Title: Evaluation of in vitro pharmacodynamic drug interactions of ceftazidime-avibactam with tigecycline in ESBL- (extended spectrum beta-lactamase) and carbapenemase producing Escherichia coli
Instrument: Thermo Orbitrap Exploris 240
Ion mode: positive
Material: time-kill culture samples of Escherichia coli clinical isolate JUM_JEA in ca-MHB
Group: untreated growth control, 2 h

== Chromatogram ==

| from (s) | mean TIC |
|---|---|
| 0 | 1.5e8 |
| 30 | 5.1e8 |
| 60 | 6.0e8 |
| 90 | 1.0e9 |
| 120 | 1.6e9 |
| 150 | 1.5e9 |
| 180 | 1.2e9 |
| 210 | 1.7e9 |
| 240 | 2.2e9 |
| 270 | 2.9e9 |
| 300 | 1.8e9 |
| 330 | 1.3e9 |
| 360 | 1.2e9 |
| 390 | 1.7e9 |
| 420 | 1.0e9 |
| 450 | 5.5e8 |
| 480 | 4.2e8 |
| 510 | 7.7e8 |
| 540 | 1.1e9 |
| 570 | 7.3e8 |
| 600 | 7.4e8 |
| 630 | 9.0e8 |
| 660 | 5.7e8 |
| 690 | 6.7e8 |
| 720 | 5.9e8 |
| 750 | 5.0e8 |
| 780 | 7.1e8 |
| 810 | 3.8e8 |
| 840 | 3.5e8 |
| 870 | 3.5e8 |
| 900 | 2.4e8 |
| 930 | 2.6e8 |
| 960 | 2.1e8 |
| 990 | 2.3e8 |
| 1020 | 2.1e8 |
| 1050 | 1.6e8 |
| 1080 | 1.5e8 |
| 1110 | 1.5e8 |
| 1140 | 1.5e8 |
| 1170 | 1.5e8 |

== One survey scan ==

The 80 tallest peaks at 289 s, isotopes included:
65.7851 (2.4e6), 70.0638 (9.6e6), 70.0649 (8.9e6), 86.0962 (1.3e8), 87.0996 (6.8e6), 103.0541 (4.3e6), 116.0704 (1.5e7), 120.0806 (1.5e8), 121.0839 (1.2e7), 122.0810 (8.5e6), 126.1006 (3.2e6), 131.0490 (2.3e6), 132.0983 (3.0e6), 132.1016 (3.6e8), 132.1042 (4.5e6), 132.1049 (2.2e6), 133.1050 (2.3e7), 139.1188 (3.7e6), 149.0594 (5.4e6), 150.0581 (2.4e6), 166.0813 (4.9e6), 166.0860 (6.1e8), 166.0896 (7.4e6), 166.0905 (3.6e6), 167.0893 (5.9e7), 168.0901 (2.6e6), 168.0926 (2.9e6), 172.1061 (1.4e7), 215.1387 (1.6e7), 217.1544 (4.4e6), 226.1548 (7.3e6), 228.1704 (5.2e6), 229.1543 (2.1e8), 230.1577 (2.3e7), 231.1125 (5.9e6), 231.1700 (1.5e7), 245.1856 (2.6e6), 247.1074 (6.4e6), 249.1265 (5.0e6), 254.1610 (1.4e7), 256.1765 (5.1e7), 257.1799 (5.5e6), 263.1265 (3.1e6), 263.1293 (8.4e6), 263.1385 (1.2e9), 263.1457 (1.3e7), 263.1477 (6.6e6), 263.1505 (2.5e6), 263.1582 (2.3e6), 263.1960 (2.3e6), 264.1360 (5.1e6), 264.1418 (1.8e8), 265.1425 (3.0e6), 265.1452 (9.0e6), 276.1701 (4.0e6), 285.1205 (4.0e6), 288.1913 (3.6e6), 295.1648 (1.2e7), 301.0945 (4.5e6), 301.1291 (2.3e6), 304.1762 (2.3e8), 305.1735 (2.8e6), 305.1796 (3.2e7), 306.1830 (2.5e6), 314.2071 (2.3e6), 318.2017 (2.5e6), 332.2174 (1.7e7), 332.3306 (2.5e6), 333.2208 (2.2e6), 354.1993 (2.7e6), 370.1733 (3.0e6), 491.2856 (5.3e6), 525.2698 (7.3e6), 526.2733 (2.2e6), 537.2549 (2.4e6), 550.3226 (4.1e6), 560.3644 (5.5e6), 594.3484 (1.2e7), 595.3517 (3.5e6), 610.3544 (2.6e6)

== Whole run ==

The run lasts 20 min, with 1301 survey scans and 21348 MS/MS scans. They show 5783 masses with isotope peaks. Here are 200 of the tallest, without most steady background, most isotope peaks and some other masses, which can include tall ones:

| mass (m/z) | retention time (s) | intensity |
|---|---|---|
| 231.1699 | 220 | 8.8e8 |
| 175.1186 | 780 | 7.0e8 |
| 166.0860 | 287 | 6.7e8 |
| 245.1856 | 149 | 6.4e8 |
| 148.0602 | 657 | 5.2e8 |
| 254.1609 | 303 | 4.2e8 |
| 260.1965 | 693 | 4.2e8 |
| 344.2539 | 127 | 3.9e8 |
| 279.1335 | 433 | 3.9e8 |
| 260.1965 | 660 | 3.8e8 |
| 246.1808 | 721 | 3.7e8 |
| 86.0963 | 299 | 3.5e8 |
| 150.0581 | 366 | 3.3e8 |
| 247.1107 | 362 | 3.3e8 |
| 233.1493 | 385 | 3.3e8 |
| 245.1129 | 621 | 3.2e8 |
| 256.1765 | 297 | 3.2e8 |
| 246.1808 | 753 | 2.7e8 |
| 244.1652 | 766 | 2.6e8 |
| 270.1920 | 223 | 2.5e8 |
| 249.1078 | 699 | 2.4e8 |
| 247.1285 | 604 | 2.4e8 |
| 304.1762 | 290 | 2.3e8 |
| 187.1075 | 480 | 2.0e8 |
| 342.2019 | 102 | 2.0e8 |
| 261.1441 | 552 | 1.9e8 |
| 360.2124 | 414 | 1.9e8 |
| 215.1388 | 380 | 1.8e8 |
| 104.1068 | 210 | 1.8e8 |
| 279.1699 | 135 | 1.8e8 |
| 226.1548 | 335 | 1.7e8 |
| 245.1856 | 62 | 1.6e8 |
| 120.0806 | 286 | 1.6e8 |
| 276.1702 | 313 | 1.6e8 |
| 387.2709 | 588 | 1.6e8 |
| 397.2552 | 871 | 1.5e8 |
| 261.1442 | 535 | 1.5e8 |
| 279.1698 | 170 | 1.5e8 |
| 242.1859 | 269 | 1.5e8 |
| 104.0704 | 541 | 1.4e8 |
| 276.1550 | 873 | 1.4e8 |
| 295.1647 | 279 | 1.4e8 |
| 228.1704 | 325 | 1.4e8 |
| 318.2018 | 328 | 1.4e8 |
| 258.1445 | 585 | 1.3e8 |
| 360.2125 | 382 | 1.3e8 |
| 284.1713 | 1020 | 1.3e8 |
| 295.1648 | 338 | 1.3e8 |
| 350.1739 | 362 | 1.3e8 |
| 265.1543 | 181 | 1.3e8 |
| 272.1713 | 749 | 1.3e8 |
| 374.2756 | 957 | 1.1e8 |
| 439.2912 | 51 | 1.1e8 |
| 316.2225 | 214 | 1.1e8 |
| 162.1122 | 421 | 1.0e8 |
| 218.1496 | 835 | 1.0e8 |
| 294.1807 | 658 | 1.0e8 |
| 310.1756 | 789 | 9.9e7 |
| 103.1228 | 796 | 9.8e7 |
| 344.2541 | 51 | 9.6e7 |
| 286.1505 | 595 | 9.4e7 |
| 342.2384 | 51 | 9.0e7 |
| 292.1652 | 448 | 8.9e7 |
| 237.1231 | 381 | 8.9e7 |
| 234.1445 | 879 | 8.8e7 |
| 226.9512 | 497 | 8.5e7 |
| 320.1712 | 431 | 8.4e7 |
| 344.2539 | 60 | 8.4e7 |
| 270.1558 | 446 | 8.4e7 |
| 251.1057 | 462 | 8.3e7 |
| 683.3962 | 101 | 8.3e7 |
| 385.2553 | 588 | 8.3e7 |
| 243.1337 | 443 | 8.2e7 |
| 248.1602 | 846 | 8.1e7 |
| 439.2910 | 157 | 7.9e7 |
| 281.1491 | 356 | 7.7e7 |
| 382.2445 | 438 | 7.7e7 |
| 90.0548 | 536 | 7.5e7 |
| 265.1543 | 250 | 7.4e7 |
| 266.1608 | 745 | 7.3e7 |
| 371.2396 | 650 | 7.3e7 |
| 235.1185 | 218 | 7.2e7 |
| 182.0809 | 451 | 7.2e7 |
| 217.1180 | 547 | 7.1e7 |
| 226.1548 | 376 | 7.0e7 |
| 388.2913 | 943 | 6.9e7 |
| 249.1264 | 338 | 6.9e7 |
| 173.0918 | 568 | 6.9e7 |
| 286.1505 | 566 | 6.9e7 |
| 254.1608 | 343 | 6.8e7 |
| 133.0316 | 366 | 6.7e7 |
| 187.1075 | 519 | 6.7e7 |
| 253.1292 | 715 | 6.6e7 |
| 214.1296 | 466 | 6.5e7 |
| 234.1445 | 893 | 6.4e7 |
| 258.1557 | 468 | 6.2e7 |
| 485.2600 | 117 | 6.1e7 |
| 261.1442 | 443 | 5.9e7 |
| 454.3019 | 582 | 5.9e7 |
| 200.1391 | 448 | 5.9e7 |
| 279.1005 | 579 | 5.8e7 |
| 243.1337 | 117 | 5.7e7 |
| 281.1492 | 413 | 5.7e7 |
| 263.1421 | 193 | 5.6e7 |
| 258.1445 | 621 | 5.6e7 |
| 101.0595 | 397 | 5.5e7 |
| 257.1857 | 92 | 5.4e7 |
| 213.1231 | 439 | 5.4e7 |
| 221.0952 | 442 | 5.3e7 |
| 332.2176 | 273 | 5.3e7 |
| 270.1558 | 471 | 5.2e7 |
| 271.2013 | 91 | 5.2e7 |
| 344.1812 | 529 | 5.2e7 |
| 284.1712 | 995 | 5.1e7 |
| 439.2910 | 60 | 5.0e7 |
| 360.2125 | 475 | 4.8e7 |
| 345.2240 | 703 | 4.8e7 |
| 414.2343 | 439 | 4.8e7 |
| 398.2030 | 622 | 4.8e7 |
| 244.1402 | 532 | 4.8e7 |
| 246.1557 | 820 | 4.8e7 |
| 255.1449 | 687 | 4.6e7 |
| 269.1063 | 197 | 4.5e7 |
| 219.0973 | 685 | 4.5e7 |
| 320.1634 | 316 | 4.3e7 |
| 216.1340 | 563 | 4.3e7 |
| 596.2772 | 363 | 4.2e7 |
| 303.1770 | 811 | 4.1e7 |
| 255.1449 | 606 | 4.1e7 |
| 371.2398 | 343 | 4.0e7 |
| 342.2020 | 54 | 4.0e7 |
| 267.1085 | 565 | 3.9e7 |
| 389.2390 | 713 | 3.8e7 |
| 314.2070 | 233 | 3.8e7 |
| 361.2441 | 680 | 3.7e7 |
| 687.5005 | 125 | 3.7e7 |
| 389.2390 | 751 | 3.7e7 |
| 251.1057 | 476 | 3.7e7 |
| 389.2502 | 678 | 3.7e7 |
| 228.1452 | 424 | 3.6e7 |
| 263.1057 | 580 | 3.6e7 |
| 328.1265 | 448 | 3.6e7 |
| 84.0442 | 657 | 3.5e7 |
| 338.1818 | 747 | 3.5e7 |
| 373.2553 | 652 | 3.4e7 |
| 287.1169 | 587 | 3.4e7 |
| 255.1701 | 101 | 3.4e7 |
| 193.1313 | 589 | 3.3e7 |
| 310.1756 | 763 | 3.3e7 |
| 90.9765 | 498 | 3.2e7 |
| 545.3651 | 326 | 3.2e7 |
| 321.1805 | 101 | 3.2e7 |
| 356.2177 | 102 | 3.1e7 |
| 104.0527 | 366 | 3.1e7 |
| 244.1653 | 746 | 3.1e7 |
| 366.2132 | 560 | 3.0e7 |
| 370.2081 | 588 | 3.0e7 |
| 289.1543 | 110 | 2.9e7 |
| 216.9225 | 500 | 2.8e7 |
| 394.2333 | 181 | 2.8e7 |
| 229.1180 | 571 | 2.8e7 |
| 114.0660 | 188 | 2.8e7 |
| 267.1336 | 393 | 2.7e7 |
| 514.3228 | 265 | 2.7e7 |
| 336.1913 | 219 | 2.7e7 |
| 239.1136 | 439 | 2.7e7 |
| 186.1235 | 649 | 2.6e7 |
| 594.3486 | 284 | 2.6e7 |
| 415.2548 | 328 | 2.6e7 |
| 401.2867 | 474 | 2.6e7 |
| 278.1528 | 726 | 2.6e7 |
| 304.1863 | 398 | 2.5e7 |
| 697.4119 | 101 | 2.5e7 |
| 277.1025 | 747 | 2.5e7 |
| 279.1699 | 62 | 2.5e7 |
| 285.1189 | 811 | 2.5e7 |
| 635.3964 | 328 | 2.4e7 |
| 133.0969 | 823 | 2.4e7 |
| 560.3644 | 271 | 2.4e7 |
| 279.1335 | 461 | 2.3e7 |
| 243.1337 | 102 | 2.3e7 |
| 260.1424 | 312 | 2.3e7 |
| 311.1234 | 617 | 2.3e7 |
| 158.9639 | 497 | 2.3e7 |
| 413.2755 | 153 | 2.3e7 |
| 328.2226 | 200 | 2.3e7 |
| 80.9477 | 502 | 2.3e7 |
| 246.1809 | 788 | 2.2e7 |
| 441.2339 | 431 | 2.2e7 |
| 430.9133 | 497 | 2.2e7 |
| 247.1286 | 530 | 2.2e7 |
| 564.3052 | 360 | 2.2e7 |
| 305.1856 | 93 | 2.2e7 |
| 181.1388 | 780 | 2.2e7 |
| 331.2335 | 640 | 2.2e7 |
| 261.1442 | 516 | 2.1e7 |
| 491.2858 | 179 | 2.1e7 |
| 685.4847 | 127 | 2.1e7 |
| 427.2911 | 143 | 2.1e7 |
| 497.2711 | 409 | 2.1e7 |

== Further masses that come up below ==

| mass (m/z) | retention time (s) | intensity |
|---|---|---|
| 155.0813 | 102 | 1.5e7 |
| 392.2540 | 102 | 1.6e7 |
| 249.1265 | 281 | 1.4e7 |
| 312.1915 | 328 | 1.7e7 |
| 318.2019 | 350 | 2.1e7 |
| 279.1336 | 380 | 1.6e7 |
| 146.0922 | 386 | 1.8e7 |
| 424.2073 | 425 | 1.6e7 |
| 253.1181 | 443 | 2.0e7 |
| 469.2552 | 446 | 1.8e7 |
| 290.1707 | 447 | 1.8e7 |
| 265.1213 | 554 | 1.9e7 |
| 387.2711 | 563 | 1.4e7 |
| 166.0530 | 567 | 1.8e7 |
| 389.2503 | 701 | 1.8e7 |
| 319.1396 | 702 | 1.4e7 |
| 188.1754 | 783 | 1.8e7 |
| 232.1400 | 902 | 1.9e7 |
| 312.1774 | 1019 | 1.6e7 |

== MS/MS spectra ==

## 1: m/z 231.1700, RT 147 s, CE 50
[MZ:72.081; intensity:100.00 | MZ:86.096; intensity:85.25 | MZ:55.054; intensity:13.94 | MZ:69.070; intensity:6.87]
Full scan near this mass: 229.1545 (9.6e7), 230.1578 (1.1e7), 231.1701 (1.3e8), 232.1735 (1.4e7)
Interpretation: [M+H]+, C11H22N2O3, CCC(C)C(NC(=O)C(N)C(C)C)C(=O)O, ValylIsoleucine [level 2] No standard was run, so an isomer is possible. (Carboxylic acids and derivatives).
Peak formulas, by exact mass:
86.096 C5H12N+
72.081 C4H10N+
55.054 C4H7+

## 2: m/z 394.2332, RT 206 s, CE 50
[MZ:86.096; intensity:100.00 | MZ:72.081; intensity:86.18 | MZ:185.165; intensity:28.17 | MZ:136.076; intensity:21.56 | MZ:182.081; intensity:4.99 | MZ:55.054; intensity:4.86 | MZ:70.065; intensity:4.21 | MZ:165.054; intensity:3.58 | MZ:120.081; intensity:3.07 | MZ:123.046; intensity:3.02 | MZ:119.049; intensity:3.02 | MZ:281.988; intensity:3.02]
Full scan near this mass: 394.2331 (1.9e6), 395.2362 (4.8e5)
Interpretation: Tentatively Leu-Val-Tyr, CC(C)CC(N)C(=O)NC(C(=O)NC(Cc1ccc(O)cc1)C(=O)O)C(C)C or a related isomer (C20H31N3O5, [M+H]+). Likely class: Polypeptides.
Peak formulas, by exact mass:
185.165 C10H21N2O+
182.081 C9H12NO3+
136.076 C8H10NO+
86.096 C5H12N+
72.081 C4H10N+
70.065 C4H8N+
55.054 C4H7+
Chance of each structure for C20H31N3O5 [M+H]+:
Leu-Val-Tyr, CC(C)CC(N)C(=O)NC(C(=O)NC(Cc1ccc(O)cc1)C(=O)O)C(C)C: 41%
Ile-Val-Tyr, CCC(C)C(N)C(=O)NC(C(=O)NC(Cc1ccc(O)cc1)C(=O)O)C(C)C: 12%
none of these: 47%

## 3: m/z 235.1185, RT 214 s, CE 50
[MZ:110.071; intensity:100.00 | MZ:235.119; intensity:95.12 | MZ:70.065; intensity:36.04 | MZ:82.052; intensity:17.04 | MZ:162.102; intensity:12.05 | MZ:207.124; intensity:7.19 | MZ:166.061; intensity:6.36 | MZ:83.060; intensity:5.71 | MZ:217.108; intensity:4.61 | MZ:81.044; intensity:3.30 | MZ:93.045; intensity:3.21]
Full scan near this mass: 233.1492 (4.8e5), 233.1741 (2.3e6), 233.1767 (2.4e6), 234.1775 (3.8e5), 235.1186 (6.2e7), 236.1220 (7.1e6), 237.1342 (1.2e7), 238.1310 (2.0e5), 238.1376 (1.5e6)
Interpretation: Level 2: Cyclo(his-pro) | C11H14N4O2 | [M+H]+ | O=C1NC(Cc2cnc[nH]2)C(=O)N2CCCC12. (Organic acids and derivatives / Carboxylic acids and derivatives).
Peak formulas, by exact mass:
235.119 C11H15N4O2+ (precursor)
217.108 C11H13N4O+ loss of H2O
207.124 C10H15N4O+ loss of CO
166.061 C7H8N3O2+ loss of C4H7N
162.102 C9H12N3+ loss of C2H3NO2
110.071 C5H8N3+
93.045 C5H5N2+
83.060 C4H7N2+
81.044 C4H5N2+
70.065 C4H8N+

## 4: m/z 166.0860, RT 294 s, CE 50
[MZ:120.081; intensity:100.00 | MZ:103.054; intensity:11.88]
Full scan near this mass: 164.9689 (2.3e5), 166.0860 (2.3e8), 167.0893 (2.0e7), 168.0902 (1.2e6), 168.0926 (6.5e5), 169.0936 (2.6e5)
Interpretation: Neutral formula C9H11NO2 ([M+H]+); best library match Phenylalanine, SMILES NC(Cc1ccccc1)C(=O)O. Compound class: Organic acids and derivatives / Carboxylic acids and derivatives.
Peak formulas, by exact mass:
120.081 C8H10N+ loss of CH2O2
103.054 C8H7+ loss of CH5NO2

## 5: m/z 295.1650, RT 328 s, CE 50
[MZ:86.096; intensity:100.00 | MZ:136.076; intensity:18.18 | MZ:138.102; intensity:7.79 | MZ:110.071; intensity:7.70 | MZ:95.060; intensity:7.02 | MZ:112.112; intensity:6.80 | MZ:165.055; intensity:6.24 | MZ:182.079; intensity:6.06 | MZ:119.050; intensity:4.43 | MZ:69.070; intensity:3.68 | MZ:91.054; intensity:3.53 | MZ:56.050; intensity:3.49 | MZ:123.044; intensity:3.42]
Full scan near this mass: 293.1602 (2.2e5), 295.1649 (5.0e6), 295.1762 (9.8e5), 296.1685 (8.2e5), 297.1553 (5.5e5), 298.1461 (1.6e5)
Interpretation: H-Leu-Tyr-OH, CC(C)CC(N)C(=O)NC(Cc1ccc(O)cc1)C(=O)O or a close isomer (C15H22N2O4, [M+H]+). Likely class: Carboxylic acids and derivatives.
Peak formulas, by exact mass:
165.055 C9H9O3+
136.076 C8H10NO+
119.050 C8H7O+
112.112 C7H14N+
95.060 C5H7N2+
86.096 C5H12N+
Chance of each structure for C15H22N2O4 [M+H]+:
H-Leu-Tyr-OH, CC(C)CC(N)C(=O)NC(Cc1ccc(O)cc1)C(=O)O: 29%
Ile-Tyr, CCC(C)C(N)C(=O)NC(Cc1ccc(O)cc1)C(=O)O: 14%
none of these: 57%

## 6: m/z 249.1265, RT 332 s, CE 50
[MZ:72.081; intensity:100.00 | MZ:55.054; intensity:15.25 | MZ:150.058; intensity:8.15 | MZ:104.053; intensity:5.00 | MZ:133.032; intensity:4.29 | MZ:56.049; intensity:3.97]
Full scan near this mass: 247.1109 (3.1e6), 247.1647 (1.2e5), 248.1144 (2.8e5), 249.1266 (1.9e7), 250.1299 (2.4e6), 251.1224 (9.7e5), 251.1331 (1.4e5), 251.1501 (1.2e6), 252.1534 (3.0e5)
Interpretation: C10H20N2O3S, [M+H]+, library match (level 2). SMILES CSCCC(NC(=O)C(N)C(C)C)C(=O)O. (Carboxylic acids and derivatives).
Peak formulas, by exact mass:
150.058 C5H12NO2S+ from *NC(CCSC)C(=O)O
133.032 C5H9O2S+ from *C(CCSC)C(=O)O
104.053 C4H10NS+
72.081 C4H10N+ valine immonium
56.049 C3H6N+
55.054 C4H7+

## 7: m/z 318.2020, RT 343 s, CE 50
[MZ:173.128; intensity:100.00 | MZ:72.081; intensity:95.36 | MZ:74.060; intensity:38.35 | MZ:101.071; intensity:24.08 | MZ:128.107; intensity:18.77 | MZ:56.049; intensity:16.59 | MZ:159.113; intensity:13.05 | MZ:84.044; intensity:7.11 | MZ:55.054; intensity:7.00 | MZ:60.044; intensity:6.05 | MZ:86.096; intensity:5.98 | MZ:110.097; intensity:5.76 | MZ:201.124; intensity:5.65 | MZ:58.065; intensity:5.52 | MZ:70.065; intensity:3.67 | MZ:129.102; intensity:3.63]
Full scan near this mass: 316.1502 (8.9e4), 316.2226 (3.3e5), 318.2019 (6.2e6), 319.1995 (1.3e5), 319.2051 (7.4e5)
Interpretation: Tentatively Thr-Val-Val, CC(C)C(NC(=O)C(NC(=O)C(N)C(C)O)C(C)C)C(=O)O or a related isomer (C14H27N3O5, [M+H]+). Likely class: Polypeptides.
Peak formulas, by exact mass:
201.124 C9H17N2O3+
173.128 C8H17N2O2+
159.113 C7H15N2O2+
128.107 C7H14NO+
110.097 C7H12N+
101.071 C4H9N2O+
86.096 C5H12N+
84.044 C4H6NO+
74.060 C3H8NO+
72.081 C4H10N+
60.044 C2H6NO+
58.065 C3H8N+
56.049 C3H6N+
55.054 C4H7+

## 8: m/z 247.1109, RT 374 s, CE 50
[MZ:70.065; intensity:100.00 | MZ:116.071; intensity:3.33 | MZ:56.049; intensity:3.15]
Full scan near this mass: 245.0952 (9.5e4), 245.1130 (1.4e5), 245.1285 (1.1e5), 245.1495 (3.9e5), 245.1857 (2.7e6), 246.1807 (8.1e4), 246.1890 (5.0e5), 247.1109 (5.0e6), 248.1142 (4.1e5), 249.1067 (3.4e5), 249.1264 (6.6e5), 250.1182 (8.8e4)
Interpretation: Likely Methionylproline, CSCCC(N)C(=O)N1CCCC1C(=O)O or a close isomer (C10H18N2O3S, [M+H]+). Likely class: Carboxylic acids and derivatives.
Peak formulas, by exact mass:
70.065 C4H8N+

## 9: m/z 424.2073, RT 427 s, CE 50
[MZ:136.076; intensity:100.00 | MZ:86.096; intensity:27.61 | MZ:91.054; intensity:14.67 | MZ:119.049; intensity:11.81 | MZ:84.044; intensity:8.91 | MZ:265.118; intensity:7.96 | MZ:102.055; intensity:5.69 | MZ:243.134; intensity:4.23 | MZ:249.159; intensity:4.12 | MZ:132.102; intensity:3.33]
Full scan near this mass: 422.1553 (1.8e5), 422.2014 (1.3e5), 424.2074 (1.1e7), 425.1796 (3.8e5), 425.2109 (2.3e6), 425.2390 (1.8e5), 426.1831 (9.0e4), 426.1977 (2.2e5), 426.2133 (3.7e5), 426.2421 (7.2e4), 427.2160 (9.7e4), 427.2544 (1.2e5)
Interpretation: Tentatively Tyr-Ile-Glu, CCC(C)C(NC(=O)C(N)Cc1ccc(O)cc1)C(=O)NC(CCC(=O)O)C(=O)O or a related isomer (C20H29N3O7, [M+H]+). Likely class: Polypeptides.
Peak formulas, by exact mass:
265.118 C13H17N2O4+
249.159 C14H21N2O2+
243.134 C11H19N2O4+
136.076 C8H10NO+
119.049 C8H7O+
102.055 C4H8NO2+
91.054 C7H7+
86.096 C5H12N+
84.044 C4H6NO+

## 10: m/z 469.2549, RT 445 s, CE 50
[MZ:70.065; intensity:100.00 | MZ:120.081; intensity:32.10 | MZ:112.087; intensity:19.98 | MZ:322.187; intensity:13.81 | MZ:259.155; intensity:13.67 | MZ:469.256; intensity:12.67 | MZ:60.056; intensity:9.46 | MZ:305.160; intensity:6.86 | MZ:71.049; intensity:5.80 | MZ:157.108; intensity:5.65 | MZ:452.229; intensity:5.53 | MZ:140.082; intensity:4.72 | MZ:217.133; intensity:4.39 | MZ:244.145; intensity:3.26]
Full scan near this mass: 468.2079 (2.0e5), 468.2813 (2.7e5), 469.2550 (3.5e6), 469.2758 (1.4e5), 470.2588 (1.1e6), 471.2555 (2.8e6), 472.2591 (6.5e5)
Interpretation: Likely Arg-Phe-Phe, NC(N)=NCCCC(N)C(=O)NC(Cc1ccccc1)C(=O)NC(Cc1ccccc1)C(=O)O or a close isomer (C24H32N6O4, [M+H]+). Likely class: Polypeptides.
Peak formulas, by exact mass:
469.256 C24H33N6O4+ (precursor)
452.229 C24H30N5O4+ loss of NH3
322.187 C15H24N5O3+
305.160 C15H21N4O3+
259.155 C14H19N4O+
217.133 C13H17N2O+
157.108 C6H13N4O+
140.082 C6H10N3O+
120.081 C8H10N+
112.087 C5H10N3+
71.049 C4H7O+
70.065 C4H8N+

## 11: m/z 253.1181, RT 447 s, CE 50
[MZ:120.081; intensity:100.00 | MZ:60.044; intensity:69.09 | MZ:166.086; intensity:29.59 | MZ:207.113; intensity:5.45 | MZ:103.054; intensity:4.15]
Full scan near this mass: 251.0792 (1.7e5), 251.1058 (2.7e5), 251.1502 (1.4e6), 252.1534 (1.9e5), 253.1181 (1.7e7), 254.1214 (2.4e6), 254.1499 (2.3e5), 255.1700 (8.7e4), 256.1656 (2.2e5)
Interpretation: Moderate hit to Ser-phe, NC(CO)C(=O)NC(Cc1ccccc1)C(=O)O; C12H16N2O4 as [M+H]+. The formula is firmer than the structure. Belongs to Carboxylic acids and derivatives.
Peak formulas, by exact mass:
207.113 C11H15N2O2+ loss of CH2O2
166.086 C9H12NO2+ loss of C3H5NO2
120.081 C8H10N+
60.044 C2H6NO+

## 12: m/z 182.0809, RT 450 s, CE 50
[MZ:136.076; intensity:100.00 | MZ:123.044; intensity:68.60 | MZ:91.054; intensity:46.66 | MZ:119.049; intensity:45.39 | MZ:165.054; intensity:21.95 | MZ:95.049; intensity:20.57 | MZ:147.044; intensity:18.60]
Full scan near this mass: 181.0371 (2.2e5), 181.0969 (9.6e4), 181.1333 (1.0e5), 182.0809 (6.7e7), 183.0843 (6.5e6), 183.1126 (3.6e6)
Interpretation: [M+H]+, C9H11NO3, NC(Cc1ccc(O)cc1)C(=O)O, Tyrosine [level 2]. Class: Organic acids and derivatives > Carboxylic acids and derivatives.
Peak formulas, by exact mass:
165.054 C9H9O3+ loss of NH3
147.044 C9H7O2+ loss of H2O + NH3
136.076 C8H10NO+ loss of CH2O2
123.044 C7H7O2+ loss of C2H5NO
119.049 C8H7O+ loss of CH5NO2
95.049 C6H7O+ loss of C3H5NO2
91.054 C7H7+ loss of C2H5NO3

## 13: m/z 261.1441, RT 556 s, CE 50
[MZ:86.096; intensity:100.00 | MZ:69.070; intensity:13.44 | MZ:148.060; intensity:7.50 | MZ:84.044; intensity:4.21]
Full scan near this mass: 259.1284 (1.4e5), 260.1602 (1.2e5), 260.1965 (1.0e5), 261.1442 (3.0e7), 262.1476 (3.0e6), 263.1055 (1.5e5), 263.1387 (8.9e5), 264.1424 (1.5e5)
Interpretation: Formula C11H20N2O5, ion [M+H]+. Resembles Leu-Glu (C(C(C)C)C(N)C(=O)NC(CCC(=O)O)C(=O)O) but not peak for peak; possibly an isomer. Alternative with the same formula: Isoleucylglutamate (CCC(C)C(N)C(=O)NC(CCC(=O)O)C(=O)O). Class: Organic acids and derivatives / Carboxylic acids and derivatives.
Peak formulas, by exact mass:
148.060 C5H10NO4+
86.096 C5H12N+
84.044 C4H6NO+
69.070 C5H9+

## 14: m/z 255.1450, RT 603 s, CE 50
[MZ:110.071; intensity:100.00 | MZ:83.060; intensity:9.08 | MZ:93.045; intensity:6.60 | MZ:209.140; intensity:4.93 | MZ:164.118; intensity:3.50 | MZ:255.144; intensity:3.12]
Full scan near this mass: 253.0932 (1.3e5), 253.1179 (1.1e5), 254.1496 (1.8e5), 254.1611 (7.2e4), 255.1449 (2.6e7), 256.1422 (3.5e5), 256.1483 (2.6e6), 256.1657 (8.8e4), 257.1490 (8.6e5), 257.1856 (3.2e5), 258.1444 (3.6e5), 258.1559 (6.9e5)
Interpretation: [M+H]+ of C11H18N4O3. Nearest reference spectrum histidyl-dl-valine, CC(C)C(NC(=O)C(N)Cc1c[nH]cn1)C(=O)O; the fit is partial, so an isomer is as likely. Class: Carboxylic acids and derivatives.
Peak formulas, by exact mass:
255.144 C11H19N4O3+ (precursor)
209.140 C10H17N4O+ loss of CH2O2
164.118 C9H14N3+ loss of C2H5NO3
110.071 C5H8N3+
93.045 C5H5N2+
83.060 C4H7N2+

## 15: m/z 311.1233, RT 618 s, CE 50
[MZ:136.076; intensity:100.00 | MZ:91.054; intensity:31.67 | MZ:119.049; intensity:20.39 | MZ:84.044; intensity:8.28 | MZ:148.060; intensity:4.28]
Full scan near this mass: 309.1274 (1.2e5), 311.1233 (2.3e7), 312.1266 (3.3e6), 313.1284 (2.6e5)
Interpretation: Likely tyrosylglutamic acid, NC(Cc1ccc(O)cc1)C(=O)NC(CCC(=O)O)C(=O)O or a close isomer (C14H18N2O6, [M+H]+). Likely class: Carboxylic acids and derivatives.
Peak formulas, by exact mass:
148.060 C5H10NO4+
136.076 C8H10NO+
119.049 C8H7O+
91.054 C7H7+
84.044 C4H6NO+

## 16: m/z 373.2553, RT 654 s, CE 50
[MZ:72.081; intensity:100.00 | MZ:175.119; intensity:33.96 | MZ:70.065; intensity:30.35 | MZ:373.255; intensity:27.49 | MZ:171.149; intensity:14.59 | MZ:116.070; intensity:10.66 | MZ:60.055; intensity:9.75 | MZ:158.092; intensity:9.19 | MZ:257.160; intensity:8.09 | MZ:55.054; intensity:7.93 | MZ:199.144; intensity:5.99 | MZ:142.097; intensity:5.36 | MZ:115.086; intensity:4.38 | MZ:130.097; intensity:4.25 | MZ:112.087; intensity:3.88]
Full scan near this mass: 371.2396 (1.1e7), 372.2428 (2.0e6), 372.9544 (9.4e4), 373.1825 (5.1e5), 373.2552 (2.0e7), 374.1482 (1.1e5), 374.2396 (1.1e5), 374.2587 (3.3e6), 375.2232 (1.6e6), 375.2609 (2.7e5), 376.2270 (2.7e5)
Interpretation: Tentatively Val-Val-Arg, CC(C)C(N)C(=O)NC(C(=O)NC(CCCN=C(N)N)C(=O)O)C(C)C or a related isomer (C16H32N6O4, [M+H]+). Likely class: Polypeptides.
Peak formulas, by exact mass:
373.255 C16H33N6O4+ (precursor)
257.160 C11H21N4O3+
199.144 C10H19N2O2+
175.119 C6H15N4O2+
171.149 C9H19N2O+
158.092 C6H12N3O2+
142.097 C6H12N3O+
130.097 C5H12N3O+
116.070 C5H10NO2+
115.086 C5H11N2O+
72.081 C4H10N+
70.065 C4H8N+
55.054 C4H7+

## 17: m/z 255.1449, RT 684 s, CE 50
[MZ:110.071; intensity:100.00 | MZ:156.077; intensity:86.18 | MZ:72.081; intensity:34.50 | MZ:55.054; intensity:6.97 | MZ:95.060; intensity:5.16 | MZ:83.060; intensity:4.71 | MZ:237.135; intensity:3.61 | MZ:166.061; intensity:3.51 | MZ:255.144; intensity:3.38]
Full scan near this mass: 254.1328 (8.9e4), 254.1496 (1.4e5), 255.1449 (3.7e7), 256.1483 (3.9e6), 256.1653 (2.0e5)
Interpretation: Likely valylhistidine, CC(C)C(N)C(=O)NC(Cc1cnc[nH]1)C(=O)O or a close isomer (C11H18N4O3, [M+H]+). Likely class: Carboxylic acids and derivatives.
Peak formulas, by exact mass:
255.144 C11H19N4O3+ (precursor)
156.077 C6H10N3O2+ loss of C5H9NO
110.071 C5H8N3+
95.060 C5H7N2+
83.060 C4H7N2+
72.081 C4H10N+
55.054 C4H7+

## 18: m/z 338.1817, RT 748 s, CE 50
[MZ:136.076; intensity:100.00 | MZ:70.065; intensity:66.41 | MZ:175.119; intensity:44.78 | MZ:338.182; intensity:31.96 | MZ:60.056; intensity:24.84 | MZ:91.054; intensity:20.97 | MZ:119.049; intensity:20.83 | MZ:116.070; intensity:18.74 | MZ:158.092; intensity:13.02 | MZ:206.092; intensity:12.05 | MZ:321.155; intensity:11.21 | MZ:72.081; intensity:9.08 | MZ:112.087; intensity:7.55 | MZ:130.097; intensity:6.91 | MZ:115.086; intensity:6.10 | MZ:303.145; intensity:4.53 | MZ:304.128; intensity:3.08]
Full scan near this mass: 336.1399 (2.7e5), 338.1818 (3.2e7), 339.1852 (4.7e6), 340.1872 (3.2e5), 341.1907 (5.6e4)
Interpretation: Likely Kyotorphin, N=C(N)NCCCC(NC(=O)C(N)Cc1ccc(O)cc1)C(=O)O or a close isomer (C15H23N5O4, [M+H]+). Likely class: Carboxylic acids and derivatives.
Peak formulas, by exact mass:
338.182 C15H24N5O4+ (precursor)
321.155 C15H21N4O4+ loss of NH3
303.145 C15H19N4O3+ loss of H2O + NH3
206.092 C10H12N3O2+
175.119 C6H15N4O2+
158.092 C6H12N3O2+
136.076 C8H10NO+
130.097 C5H12N3O+
119.049 C8H7O+
116.070 C5H10NO2+
115.086 C5H11N2O+
112.087 C5H10N3+
91.054 C7H7+
72.081 C4H10N+
70.065 C4H8N+

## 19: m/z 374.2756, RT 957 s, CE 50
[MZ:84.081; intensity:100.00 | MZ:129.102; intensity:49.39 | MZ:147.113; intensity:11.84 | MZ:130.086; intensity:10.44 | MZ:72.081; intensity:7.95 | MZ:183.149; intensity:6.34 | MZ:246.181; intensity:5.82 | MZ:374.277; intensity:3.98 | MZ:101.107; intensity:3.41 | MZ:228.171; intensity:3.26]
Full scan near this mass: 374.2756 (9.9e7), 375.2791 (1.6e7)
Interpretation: Tentatively lysylvalyllysine, CC(C)C(NC(=O)C(N)CCCCN)C(=O)NC(CCCCN)C(=O)O or a related isomer (C17H35N5O4, [M+H]+). Likely class: Polypeptides.
Peak formulas, by exact mass:
374.277 C17H36N5O4+ (precursor)
246.181 C11H24N3O3+
183.149 C10H19N2O+
147.113 C6H15N2O2+
130.086 C6H12NO2+
129.102 C6H13N2O+
84.081 C5H10N+
72.081 C4H10N+

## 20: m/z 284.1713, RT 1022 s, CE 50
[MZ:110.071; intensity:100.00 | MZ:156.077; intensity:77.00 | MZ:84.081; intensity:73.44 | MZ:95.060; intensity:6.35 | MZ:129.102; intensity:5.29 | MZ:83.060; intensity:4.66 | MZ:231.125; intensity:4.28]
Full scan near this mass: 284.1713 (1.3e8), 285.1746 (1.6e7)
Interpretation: Likely lysylhistidine, NCCCCC(N)C(=O)NC(Cc1cnc[nH]1)C(=O)O or a close isomer (C12H21N5O3, [M+H]+). Likely class: Carboxylic acids and derivatives.
Peak formulas, by exact mass:
156.077 C6H10N3O2+
129.102 C6H13N2O+
110.071 C5H8N3+
95.060 C5H7N2+
84.081 C5H10N+
83.060 C4H7N2+

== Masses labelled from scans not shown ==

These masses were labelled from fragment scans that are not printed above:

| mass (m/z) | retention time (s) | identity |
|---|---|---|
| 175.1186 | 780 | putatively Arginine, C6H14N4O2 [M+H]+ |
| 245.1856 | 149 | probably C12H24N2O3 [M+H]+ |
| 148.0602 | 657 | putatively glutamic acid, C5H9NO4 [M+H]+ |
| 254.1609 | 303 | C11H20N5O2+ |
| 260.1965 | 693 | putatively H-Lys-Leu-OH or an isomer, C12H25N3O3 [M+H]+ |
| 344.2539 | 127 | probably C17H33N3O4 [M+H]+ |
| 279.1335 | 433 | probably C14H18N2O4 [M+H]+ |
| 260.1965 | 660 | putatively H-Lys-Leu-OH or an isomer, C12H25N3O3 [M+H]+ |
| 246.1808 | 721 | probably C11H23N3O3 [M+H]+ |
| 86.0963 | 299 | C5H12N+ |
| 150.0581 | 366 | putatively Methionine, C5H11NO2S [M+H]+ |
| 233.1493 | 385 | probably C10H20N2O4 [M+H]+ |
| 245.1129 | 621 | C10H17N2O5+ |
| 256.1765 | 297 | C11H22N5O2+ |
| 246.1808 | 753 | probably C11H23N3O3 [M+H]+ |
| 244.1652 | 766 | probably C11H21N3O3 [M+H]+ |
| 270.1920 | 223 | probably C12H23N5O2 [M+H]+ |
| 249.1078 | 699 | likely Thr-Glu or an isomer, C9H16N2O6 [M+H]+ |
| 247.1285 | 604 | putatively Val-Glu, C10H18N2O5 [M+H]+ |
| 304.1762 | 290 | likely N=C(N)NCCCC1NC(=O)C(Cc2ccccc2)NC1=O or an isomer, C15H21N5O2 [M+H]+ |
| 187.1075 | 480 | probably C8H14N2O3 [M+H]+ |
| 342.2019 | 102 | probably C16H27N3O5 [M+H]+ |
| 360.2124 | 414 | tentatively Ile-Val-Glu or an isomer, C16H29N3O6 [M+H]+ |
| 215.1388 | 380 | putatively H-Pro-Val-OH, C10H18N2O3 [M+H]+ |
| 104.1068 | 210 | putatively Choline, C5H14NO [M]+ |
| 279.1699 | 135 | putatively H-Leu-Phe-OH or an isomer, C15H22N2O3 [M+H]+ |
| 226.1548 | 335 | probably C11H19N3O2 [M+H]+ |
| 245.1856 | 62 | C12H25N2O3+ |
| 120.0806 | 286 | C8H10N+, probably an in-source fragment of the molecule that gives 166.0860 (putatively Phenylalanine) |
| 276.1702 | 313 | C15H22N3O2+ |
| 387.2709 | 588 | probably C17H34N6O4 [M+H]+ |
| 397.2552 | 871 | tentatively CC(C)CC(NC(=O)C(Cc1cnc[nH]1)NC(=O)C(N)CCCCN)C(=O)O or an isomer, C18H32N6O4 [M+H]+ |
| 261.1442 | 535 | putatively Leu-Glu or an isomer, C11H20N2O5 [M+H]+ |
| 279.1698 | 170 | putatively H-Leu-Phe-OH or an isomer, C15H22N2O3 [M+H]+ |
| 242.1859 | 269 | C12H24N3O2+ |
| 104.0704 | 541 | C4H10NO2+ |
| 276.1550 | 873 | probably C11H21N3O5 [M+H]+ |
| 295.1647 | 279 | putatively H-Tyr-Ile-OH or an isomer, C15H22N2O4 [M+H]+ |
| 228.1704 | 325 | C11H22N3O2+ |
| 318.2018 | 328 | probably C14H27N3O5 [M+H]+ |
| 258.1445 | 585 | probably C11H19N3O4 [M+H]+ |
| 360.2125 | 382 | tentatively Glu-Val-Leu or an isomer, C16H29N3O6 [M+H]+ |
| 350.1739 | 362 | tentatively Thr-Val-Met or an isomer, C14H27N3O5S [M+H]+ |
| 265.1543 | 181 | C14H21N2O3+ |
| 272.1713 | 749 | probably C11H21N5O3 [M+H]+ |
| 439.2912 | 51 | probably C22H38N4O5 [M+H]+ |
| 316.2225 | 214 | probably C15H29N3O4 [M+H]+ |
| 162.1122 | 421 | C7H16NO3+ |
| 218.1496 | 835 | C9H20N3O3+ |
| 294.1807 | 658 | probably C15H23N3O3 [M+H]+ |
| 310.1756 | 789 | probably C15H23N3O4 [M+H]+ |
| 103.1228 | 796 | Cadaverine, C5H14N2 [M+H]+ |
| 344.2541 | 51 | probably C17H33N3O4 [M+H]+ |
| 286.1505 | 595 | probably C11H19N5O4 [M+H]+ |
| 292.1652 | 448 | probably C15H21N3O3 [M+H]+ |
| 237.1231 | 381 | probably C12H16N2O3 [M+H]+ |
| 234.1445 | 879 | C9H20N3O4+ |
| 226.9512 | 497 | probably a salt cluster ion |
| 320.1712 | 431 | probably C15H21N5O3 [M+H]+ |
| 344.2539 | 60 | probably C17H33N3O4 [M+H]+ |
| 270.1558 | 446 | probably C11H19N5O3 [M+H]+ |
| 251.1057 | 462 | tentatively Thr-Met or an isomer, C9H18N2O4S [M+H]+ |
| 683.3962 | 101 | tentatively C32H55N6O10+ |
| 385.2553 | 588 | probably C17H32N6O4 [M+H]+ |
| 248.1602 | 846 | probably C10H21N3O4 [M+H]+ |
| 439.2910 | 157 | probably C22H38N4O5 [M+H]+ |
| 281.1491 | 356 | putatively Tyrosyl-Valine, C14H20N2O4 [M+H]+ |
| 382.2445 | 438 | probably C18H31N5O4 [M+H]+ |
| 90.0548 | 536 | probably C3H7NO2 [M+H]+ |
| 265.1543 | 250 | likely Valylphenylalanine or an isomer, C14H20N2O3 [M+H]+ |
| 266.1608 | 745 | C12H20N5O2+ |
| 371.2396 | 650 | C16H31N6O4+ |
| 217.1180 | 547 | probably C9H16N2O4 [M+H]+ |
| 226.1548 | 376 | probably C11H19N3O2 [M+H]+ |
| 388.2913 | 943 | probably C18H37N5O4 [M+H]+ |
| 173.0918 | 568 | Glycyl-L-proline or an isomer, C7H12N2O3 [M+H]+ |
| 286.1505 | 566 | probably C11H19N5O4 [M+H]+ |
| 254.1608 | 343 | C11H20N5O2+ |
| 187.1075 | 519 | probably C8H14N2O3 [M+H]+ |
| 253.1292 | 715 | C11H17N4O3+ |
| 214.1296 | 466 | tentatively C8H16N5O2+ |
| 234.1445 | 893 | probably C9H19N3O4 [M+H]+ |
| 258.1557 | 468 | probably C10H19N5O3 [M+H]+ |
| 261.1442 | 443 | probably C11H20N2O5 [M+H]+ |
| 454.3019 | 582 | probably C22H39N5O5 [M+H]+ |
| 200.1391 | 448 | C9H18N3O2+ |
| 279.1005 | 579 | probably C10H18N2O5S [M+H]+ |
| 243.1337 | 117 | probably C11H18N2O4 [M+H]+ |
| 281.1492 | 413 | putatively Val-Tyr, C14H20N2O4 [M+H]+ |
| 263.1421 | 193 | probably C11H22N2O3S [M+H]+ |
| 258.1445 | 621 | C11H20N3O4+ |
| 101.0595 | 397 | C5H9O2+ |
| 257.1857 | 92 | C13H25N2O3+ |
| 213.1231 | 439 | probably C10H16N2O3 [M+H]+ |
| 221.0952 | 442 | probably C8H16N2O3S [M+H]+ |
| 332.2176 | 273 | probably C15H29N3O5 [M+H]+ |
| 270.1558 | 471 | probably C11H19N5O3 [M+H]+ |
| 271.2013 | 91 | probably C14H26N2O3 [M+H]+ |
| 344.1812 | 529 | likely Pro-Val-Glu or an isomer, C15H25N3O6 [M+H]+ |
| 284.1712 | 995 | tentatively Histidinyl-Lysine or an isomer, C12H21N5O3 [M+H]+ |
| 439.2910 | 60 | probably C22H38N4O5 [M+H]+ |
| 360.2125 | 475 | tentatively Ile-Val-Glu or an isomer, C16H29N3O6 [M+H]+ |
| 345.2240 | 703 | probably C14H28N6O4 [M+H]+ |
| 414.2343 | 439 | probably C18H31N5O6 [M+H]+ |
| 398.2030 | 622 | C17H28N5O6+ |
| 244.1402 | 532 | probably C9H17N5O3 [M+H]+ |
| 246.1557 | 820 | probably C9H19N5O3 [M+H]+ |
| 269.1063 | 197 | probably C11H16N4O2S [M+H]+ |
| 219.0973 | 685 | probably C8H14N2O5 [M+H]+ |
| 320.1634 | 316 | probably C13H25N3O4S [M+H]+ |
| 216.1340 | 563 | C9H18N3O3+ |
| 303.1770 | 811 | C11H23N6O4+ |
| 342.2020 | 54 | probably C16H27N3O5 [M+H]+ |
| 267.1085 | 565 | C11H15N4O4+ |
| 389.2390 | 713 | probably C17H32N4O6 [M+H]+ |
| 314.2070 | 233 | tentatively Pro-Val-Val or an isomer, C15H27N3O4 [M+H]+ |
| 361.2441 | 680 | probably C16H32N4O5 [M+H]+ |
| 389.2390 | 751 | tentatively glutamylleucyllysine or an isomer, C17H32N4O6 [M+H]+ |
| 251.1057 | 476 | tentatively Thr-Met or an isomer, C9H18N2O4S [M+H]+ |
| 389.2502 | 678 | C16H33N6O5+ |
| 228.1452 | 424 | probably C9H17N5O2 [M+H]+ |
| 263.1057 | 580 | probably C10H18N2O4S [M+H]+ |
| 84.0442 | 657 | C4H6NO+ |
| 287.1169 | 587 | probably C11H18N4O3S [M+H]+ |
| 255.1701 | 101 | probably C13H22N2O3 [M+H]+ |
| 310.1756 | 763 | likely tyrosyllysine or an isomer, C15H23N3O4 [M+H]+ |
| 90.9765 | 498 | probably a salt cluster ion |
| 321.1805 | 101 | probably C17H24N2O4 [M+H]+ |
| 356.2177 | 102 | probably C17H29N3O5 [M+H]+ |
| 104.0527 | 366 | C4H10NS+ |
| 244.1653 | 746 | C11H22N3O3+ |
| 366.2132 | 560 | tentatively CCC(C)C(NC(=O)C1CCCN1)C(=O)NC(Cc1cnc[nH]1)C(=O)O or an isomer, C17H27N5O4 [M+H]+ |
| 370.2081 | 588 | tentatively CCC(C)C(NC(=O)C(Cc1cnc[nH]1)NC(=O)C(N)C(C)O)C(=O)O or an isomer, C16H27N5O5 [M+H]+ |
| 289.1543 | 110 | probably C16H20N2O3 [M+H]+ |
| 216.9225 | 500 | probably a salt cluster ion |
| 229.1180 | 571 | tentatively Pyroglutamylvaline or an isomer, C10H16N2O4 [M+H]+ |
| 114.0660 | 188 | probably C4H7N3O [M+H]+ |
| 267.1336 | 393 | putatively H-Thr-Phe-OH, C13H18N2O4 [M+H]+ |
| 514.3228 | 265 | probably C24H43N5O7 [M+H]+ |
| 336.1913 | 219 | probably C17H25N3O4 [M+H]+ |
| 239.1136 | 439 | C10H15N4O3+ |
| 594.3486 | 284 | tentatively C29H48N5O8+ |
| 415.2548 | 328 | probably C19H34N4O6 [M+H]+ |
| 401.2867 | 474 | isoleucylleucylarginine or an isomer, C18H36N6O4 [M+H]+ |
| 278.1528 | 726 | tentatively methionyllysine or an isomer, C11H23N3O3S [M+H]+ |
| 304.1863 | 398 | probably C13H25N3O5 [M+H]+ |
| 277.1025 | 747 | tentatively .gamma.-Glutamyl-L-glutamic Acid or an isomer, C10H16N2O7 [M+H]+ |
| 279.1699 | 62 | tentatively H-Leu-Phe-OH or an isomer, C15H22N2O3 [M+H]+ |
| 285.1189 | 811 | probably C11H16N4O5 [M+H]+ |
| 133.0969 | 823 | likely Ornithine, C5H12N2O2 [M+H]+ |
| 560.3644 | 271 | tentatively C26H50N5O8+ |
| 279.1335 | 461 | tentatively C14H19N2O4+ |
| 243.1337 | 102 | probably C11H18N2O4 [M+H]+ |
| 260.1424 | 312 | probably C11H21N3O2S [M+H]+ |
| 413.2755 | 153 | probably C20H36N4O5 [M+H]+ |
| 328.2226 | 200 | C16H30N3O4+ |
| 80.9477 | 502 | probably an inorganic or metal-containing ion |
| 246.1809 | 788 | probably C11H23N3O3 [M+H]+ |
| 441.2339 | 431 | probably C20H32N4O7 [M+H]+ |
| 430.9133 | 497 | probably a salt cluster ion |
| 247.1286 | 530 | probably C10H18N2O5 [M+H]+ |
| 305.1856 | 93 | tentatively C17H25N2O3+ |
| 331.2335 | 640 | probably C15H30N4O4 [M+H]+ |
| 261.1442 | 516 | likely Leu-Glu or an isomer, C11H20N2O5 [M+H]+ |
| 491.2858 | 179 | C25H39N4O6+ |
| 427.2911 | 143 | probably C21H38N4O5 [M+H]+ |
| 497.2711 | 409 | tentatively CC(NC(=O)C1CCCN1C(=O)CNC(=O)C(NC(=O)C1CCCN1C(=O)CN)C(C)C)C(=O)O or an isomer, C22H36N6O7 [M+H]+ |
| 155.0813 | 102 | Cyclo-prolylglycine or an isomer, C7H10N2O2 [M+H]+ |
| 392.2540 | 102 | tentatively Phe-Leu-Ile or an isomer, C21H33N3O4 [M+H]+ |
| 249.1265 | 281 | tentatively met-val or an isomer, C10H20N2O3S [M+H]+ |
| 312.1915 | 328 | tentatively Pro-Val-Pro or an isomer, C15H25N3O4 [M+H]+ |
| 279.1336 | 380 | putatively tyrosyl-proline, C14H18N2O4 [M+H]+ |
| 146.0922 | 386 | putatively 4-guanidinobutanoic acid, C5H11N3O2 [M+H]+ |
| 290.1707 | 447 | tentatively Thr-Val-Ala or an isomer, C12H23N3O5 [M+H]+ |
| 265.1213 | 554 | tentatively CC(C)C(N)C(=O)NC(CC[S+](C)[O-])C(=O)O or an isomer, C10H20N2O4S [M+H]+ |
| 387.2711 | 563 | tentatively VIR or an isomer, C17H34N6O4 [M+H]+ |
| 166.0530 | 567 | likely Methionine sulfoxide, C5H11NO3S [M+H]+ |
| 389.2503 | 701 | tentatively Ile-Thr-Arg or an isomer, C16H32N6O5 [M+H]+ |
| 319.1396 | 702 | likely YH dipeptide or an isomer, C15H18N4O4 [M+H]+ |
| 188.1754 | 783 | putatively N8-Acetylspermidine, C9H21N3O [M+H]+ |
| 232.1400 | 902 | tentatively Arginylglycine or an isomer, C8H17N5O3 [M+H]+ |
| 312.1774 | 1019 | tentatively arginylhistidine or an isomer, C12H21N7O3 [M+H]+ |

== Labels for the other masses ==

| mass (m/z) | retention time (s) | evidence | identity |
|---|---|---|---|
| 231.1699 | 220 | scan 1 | putatively ValylIsoleucine or an isomer, C11H22N2O3 [M+H]+ |
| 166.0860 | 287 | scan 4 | putatively Phenylalanine, C9H11NO2 [M+H]+ |
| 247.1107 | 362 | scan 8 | likely Methionylproline or an isomer, C10H18N2O3S [M+H]+ |
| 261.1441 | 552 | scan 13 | tentatively Leu-Glu or an isomer, C11H20N2O5 [M+H]+ |
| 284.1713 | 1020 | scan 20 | likely lysylhistidine or an isomer, C12H21N5O3 [M+H]+ |
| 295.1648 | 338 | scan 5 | H-Leu-Tyr-OH or an isomer, C15H22N2O4 [M+H]+ |
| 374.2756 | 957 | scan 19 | tentatively lysylvalyllysine or an isomer, C17H35N5O4 [M+H]+ |
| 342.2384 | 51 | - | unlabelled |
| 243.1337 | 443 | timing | probably [M+H-H2O]+ of the molecule that gives 261.1442 (C11H20N2O5) |
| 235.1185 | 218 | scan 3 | putatively Cyclo(his-pro), C11H14N4O2 [M+H]+ |
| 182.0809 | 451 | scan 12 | putatively Tyrosine, C9H11NO3 [M+H]+ |
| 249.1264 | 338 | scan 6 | putatively CSCCC(NC(=O)C(N)C(C)C)C(=O)O, C10H20N2O3S [M+H]+ |
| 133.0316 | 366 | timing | probably [M+H-NH3]+ of the molecule that gives 150.0581 (putatively Methionine) |
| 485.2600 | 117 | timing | probably [2M+H]+ of the molecule that gives 243.1337 (C11H18N2O4) |
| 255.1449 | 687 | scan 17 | likely valylhistidine or an isomer, C11H18N4O3 [M+H]+ |
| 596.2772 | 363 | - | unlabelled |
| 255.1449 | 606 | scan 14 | tentatively histidyl-dl-valine or an isomer, C11H18N4O3 [M+H]+ |
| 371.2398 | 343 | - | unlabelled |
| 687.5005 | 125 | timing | probably [2M+H]+ of the molecule that gives 344.2539 (C17H33N3O4) |
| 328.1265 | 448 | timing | probably [M+K]+ of the molecule that gives 290.1707 (tentatively Thr-Val-Ala or an isomer) |
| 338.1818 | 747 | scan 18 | likely Kyotorphin or an isomer, C15H23N5O4 [M+H]+ |
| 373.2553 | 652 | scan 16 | tentatively Val-Val-Arg or an isomer, C16H32N6O4 [M+H]+ |
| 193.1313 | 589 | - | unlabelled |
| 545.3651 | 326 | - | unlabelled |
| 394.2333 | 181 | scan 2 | tentatively Leu-Val-Tyr or an isomer, C20H31N3O5 [M+H]+ |
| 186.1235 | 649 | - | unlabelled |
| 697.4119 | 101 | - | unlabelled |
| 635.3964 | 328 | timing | probably [2M+H]+ of the molecule that gives 318.2018 (C14H27N3O5) |
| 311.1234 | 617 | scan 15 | likely tyrosylglutamic acid or an isomer, C14H18N2O6 [M+H]+ |
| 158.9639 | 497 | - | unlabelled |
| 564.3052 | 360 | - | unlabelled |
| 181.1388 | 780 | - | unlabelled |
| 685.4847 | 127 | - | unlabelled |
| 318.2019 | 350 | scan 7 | tentatively Thr-Val-Val or an isomer, C14H27N3O5 [M+H]+ |
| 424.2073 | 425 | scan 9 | tentatively Tyr-Ile-Glu or an isomer, C20H29N3O7 [M+H]+ |
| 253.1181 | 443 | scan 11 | tentatively Ser-phe or an isomer, C12H16N2O4 [M+H]+ |
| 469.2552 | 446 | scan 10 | likely Arg-Phe-Phe or an isomer, C24H32N6O4 [M+H]+ |

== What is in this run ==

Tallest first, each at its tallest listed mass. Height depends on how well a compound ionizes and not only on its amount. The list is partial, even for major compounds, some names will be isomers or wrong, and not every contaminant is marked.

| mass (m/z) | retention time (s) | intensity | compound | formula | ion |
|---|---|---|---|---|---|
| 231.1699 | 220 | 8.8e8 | putatively ValylIsoleucine or an isomer | C11H22N2O3 | [M+H]+ |
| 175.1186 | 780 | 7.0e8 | putatively Arginine | C6H14N4O2 | [M+H]+ |
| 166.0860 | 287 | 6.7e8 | putatively Phenylalanine | C9H11NO2 | [M+H]+ |
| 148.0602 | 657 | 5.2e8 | putatively glutamic acid | C5H9NO4 | [M+H]+ |
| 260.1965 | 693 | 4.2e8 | putatively H-Lys-Leu-OH or an isomer | C12H25N3O3 | [M+H]+ |
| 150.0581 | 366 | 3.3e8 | putatively Methionine | C5H11NO2S | [M+H]+ |
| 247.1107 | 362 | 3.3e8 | likely Methionylproline or an isomer | C10H18N2O3S | [M+H]+ |
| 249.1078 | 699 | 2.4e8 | likely Thr-Glu or an isomer | C9H16N2O6 | [M+H]+ |
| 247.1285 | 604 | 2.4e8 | putatively Val-Glu | C10H18N2O5 | [M+H]+ |
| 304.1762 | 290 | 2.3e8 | likely N=C(N)NCCCC1NC(=O)C(Cc2ccccc2)NC1=O or an isomer | C15H21N5O2 | [M+H]+ |
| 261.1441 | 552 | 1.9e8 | tentatively Leu-Glu or an isomer | C11H20N2O5 | [M+H]+ |
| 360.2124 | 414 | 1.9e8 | tentatively Ile-Val-Glu or an isomer | C16H29N3O6 | [M+H]+ |
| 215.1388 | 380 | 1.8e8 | putatively H-Pro-Val-OH | C10H18N2O3 | [M+H]+ |
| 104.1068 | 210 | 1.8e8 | putatively Choline | C5H14NO | [M]+ |
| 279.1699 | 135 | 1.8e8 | putatively H-Leu-Phe-OH or an isomer | C15H22N2O3 | [M+H]+ |
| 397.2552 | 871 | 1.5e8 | tentatively CC(C)CC(NC(=O)C(Cc1cnc[nH]1)NC(=O)C(N)CCCCN)C(=O)O or an isomer | C18H32N6O4 | [M+H]+ |
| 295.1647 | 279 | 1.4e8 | putatively H-Tyr-Ile-OH or an isomer | C15H22N2O4 | [M+H]+ |
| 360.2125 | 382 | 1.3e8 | tentatively Glu-Val-Leu or an isomer | C16H29N3O6 | [M+H]+ |
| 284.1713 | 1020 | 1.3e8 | likely lysylhistidine or an isomer | C12H21N5O3 | [M+H]+ |
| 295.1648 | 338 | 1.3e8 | H-Leu-Tyr-OH or an isomer | C15H22N2O4 | [M+H]+ |
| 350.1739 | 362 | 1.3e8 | tentatively Thr-Val-Met or an isomer | C14H27N3O5S | [M+H]+ |
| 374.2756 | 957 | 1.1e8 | tentatively lysylvalyllysine or an isomer | C17H35N5O4 | [M+H]+ |
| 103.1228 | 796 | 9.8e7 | Cadaverine | C5H14N2 | [M+H]+ |
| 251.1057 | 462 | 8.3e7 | tentatively Thr-Met or an isomer | C9H18N2O4S | [M+H]+ |
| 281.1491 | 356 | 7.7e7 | putatively Tyrosyl-Valine | C14H20N2O4 | [M+H]+ |
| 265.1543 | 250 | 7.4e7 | likely Valylphenylalanine or an isomer | C14H20N2O3 | [M+H]+ |
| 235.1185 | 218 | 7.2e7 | putatively Cyclo(his-pro) | C11H14N4O2 | [M+H]+ |
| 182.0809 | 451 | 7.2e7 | putatively Tyrosine | C9H11NO3 | [M+H]+ |
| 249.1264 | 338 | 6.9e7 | putatively CSCCC(NC(=O)C(N)C(C)C)C(=O)O | C10H20N2O3S | [M+H]+ |
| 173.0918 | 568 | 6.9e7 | Glycyl-L-proline or an isomer | C7H12N2O3 | [M+H]+ |
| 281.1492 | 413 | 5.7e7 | putatively Val-Tyr | C14H20N2O4 | [M+H]+ |
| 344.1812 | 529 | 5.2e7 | likely Pro-Val-Glu or an isomer | C15H25N3O6 | [M+H]+ |
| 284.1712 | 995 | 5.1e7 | tentatively Histidinyl-Lysine or an isomer | C12H21N5O3 | [M+H]+ |
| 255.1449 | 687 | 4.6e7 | likely valylhistidine or an isomer | C11H18N4O3 | [M+H]+ |
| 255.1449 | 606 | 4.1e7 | tentatively histidyl-dl-valine or an isomer | C11H18N4O3 | [M+H]+ |
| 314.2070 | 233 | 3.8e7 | tentatively Pro-Val-Val or an isomer | C15H27N3O4 | [M+H]+ |
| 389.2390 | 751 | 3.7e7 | tentatively glutamylleucyllysine or an isomer | C17H32N4O6 | [M+H]+ |
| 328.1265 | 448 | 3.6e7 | tentatively Thr-Val-Ala or an isomer | C12H23N3O5 | probably [M+K]+ |
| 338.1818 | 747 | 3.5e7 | likely Kyotorphin or an isomer | C15H23N5O4 | [M+H]+ |
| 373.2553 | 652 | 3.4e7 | tentatively Val-Val-Arg or an isomer | C16H32N6O4 | [M+H]+ |
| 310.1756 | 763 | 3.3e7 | likely tyrosyllysine or an isomer | C15H23N3O4 | [M+H]+ |
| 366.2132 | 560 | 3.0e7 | tentatively CCC(C)C(NC(=O)C1CCCN1)C(=O)NC(Cc1cnc[nH]1)C(=O)O or an isomer | C17H27N5O4 | [M+H]+ |
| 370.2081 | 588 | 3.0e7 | tentatively CCC(C)C(NC(=O)C(Cc1cnc[nH]1)NC(=O)C(N)C(C)O)C(=O)O or an isomer | C16H27N5O5 | [M+H]+ |
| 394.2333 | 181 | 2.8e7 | tentatively Leu-Val-Tyr or an isomer | C20H31N3O5 | [M+H]+ |
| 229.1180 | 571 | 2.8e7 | tentatively Pyroglutamylvaline or an isomer | C10H16N2O4 | [M+H]+ |
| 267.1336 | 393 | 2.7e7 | putatively H-Thr-Phe-OH | C13H18N2O4 | [M+H]+ |
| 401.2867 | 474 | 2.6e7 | isoleucylleucylarginine or an isomer | C18H36N6O4 | [M+H]+ |
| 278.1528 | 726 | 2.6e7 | tentatively methionyllysine or an isomer | C11H23N3O3S | [M+H]+ |
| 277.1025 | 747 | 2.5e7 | tentatively .gamma.-Glutamyl-L-glutamic Acid or an isomer | C10H16N2O7 | [M+H]+ |
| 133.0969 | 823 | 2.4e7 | likely Ornithine | C5H12N2O2 | [M+H]+ |
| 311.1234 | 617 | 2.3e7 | likely tyrosylglutamic acid or an isomer | C14H18N2O6 | [M+H]+ |
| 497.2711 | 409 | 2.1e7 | tentatively CC(NC(=O)C1CCCN1C(=O)CNC(=O)C(NC(=O)C1CCCN1C(=O)CN)C(C)C)C(=O)O or an isomer | C22H36N6O7 | [M+H]+ |
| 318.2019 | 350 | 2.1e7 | tentatively Thr-Val-Val or an isomer | C14H27N3O5 | [M+H]+ |
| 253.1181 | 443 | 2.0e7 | tentatively Ser-phe or an isomer | C12H16N2O4 | [M+H]+ |
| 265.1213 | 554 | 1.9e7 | tentatively CC(C)C(N)C(=O)NC(CC[S+](C)[O-])C(=O)O or an isomer | C10H20N2O4S | [M+H]+ |
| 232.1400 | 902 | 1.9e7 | tentatively Arginylglycine or an isomer | C8H17N5O3 | [M+H]+ |
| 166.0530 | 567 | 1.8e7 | likely Methionine sulfoxide | C5H11NO3S | [M+H]+ |
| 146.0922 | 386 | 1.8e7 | putatively 4-guanidinobutanoic acid | C5H11N3O2 | [M+H]+ |
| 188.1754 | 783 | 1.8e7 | putatively N8-Acetylspermidine | C9H21N3O | [M+H]+ |
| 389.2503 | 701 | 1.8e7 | tentatively Ile-Thr-Arg or an isomer | C16H32N6O5 | [M+H]+ |
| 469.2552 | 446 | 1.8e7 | likely Arg-Phe-Phe or an isomer | C24H32N6O4 | [M+H]+ |
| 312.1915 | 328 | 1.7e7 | tentatively Pro-Val-Pro or an isomer | C15H25N3O4 | [M+H]+ |
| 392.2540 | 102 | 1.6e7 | tentatively Phe-Leu-Ile or an isomer | C21H33N3O4 | [M+H]+ |
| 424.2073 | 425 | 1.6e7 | tentatively Tyr-Ile-Glu or an isomer | C20H29N3O7 | [M+H]+ |
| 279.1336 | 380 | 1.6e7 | putatively tyrosyl-proline | C14H18N2O4 | [M+H]+ |
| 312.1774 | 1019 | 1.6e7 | tentatively arginylhistidine or an isomer | C12H21N7O3 | [M+H]+ |
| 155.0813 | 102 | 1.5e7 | Cyclo-prolylglycine or an isomer | C7H10N2O2 | [M+H]+ |
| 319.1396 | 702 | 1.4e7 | likely YH dipeptide or an isomer | C15H18N4O4 | [M+H]+ |
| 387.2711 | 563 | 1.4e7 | tentatively VIR or an isomer | C17H34N6O4 | [M+H]+ |
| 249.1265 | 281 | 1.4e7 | tentatively met-val or an isomer | C10H20N2O3S | [M+H]+ |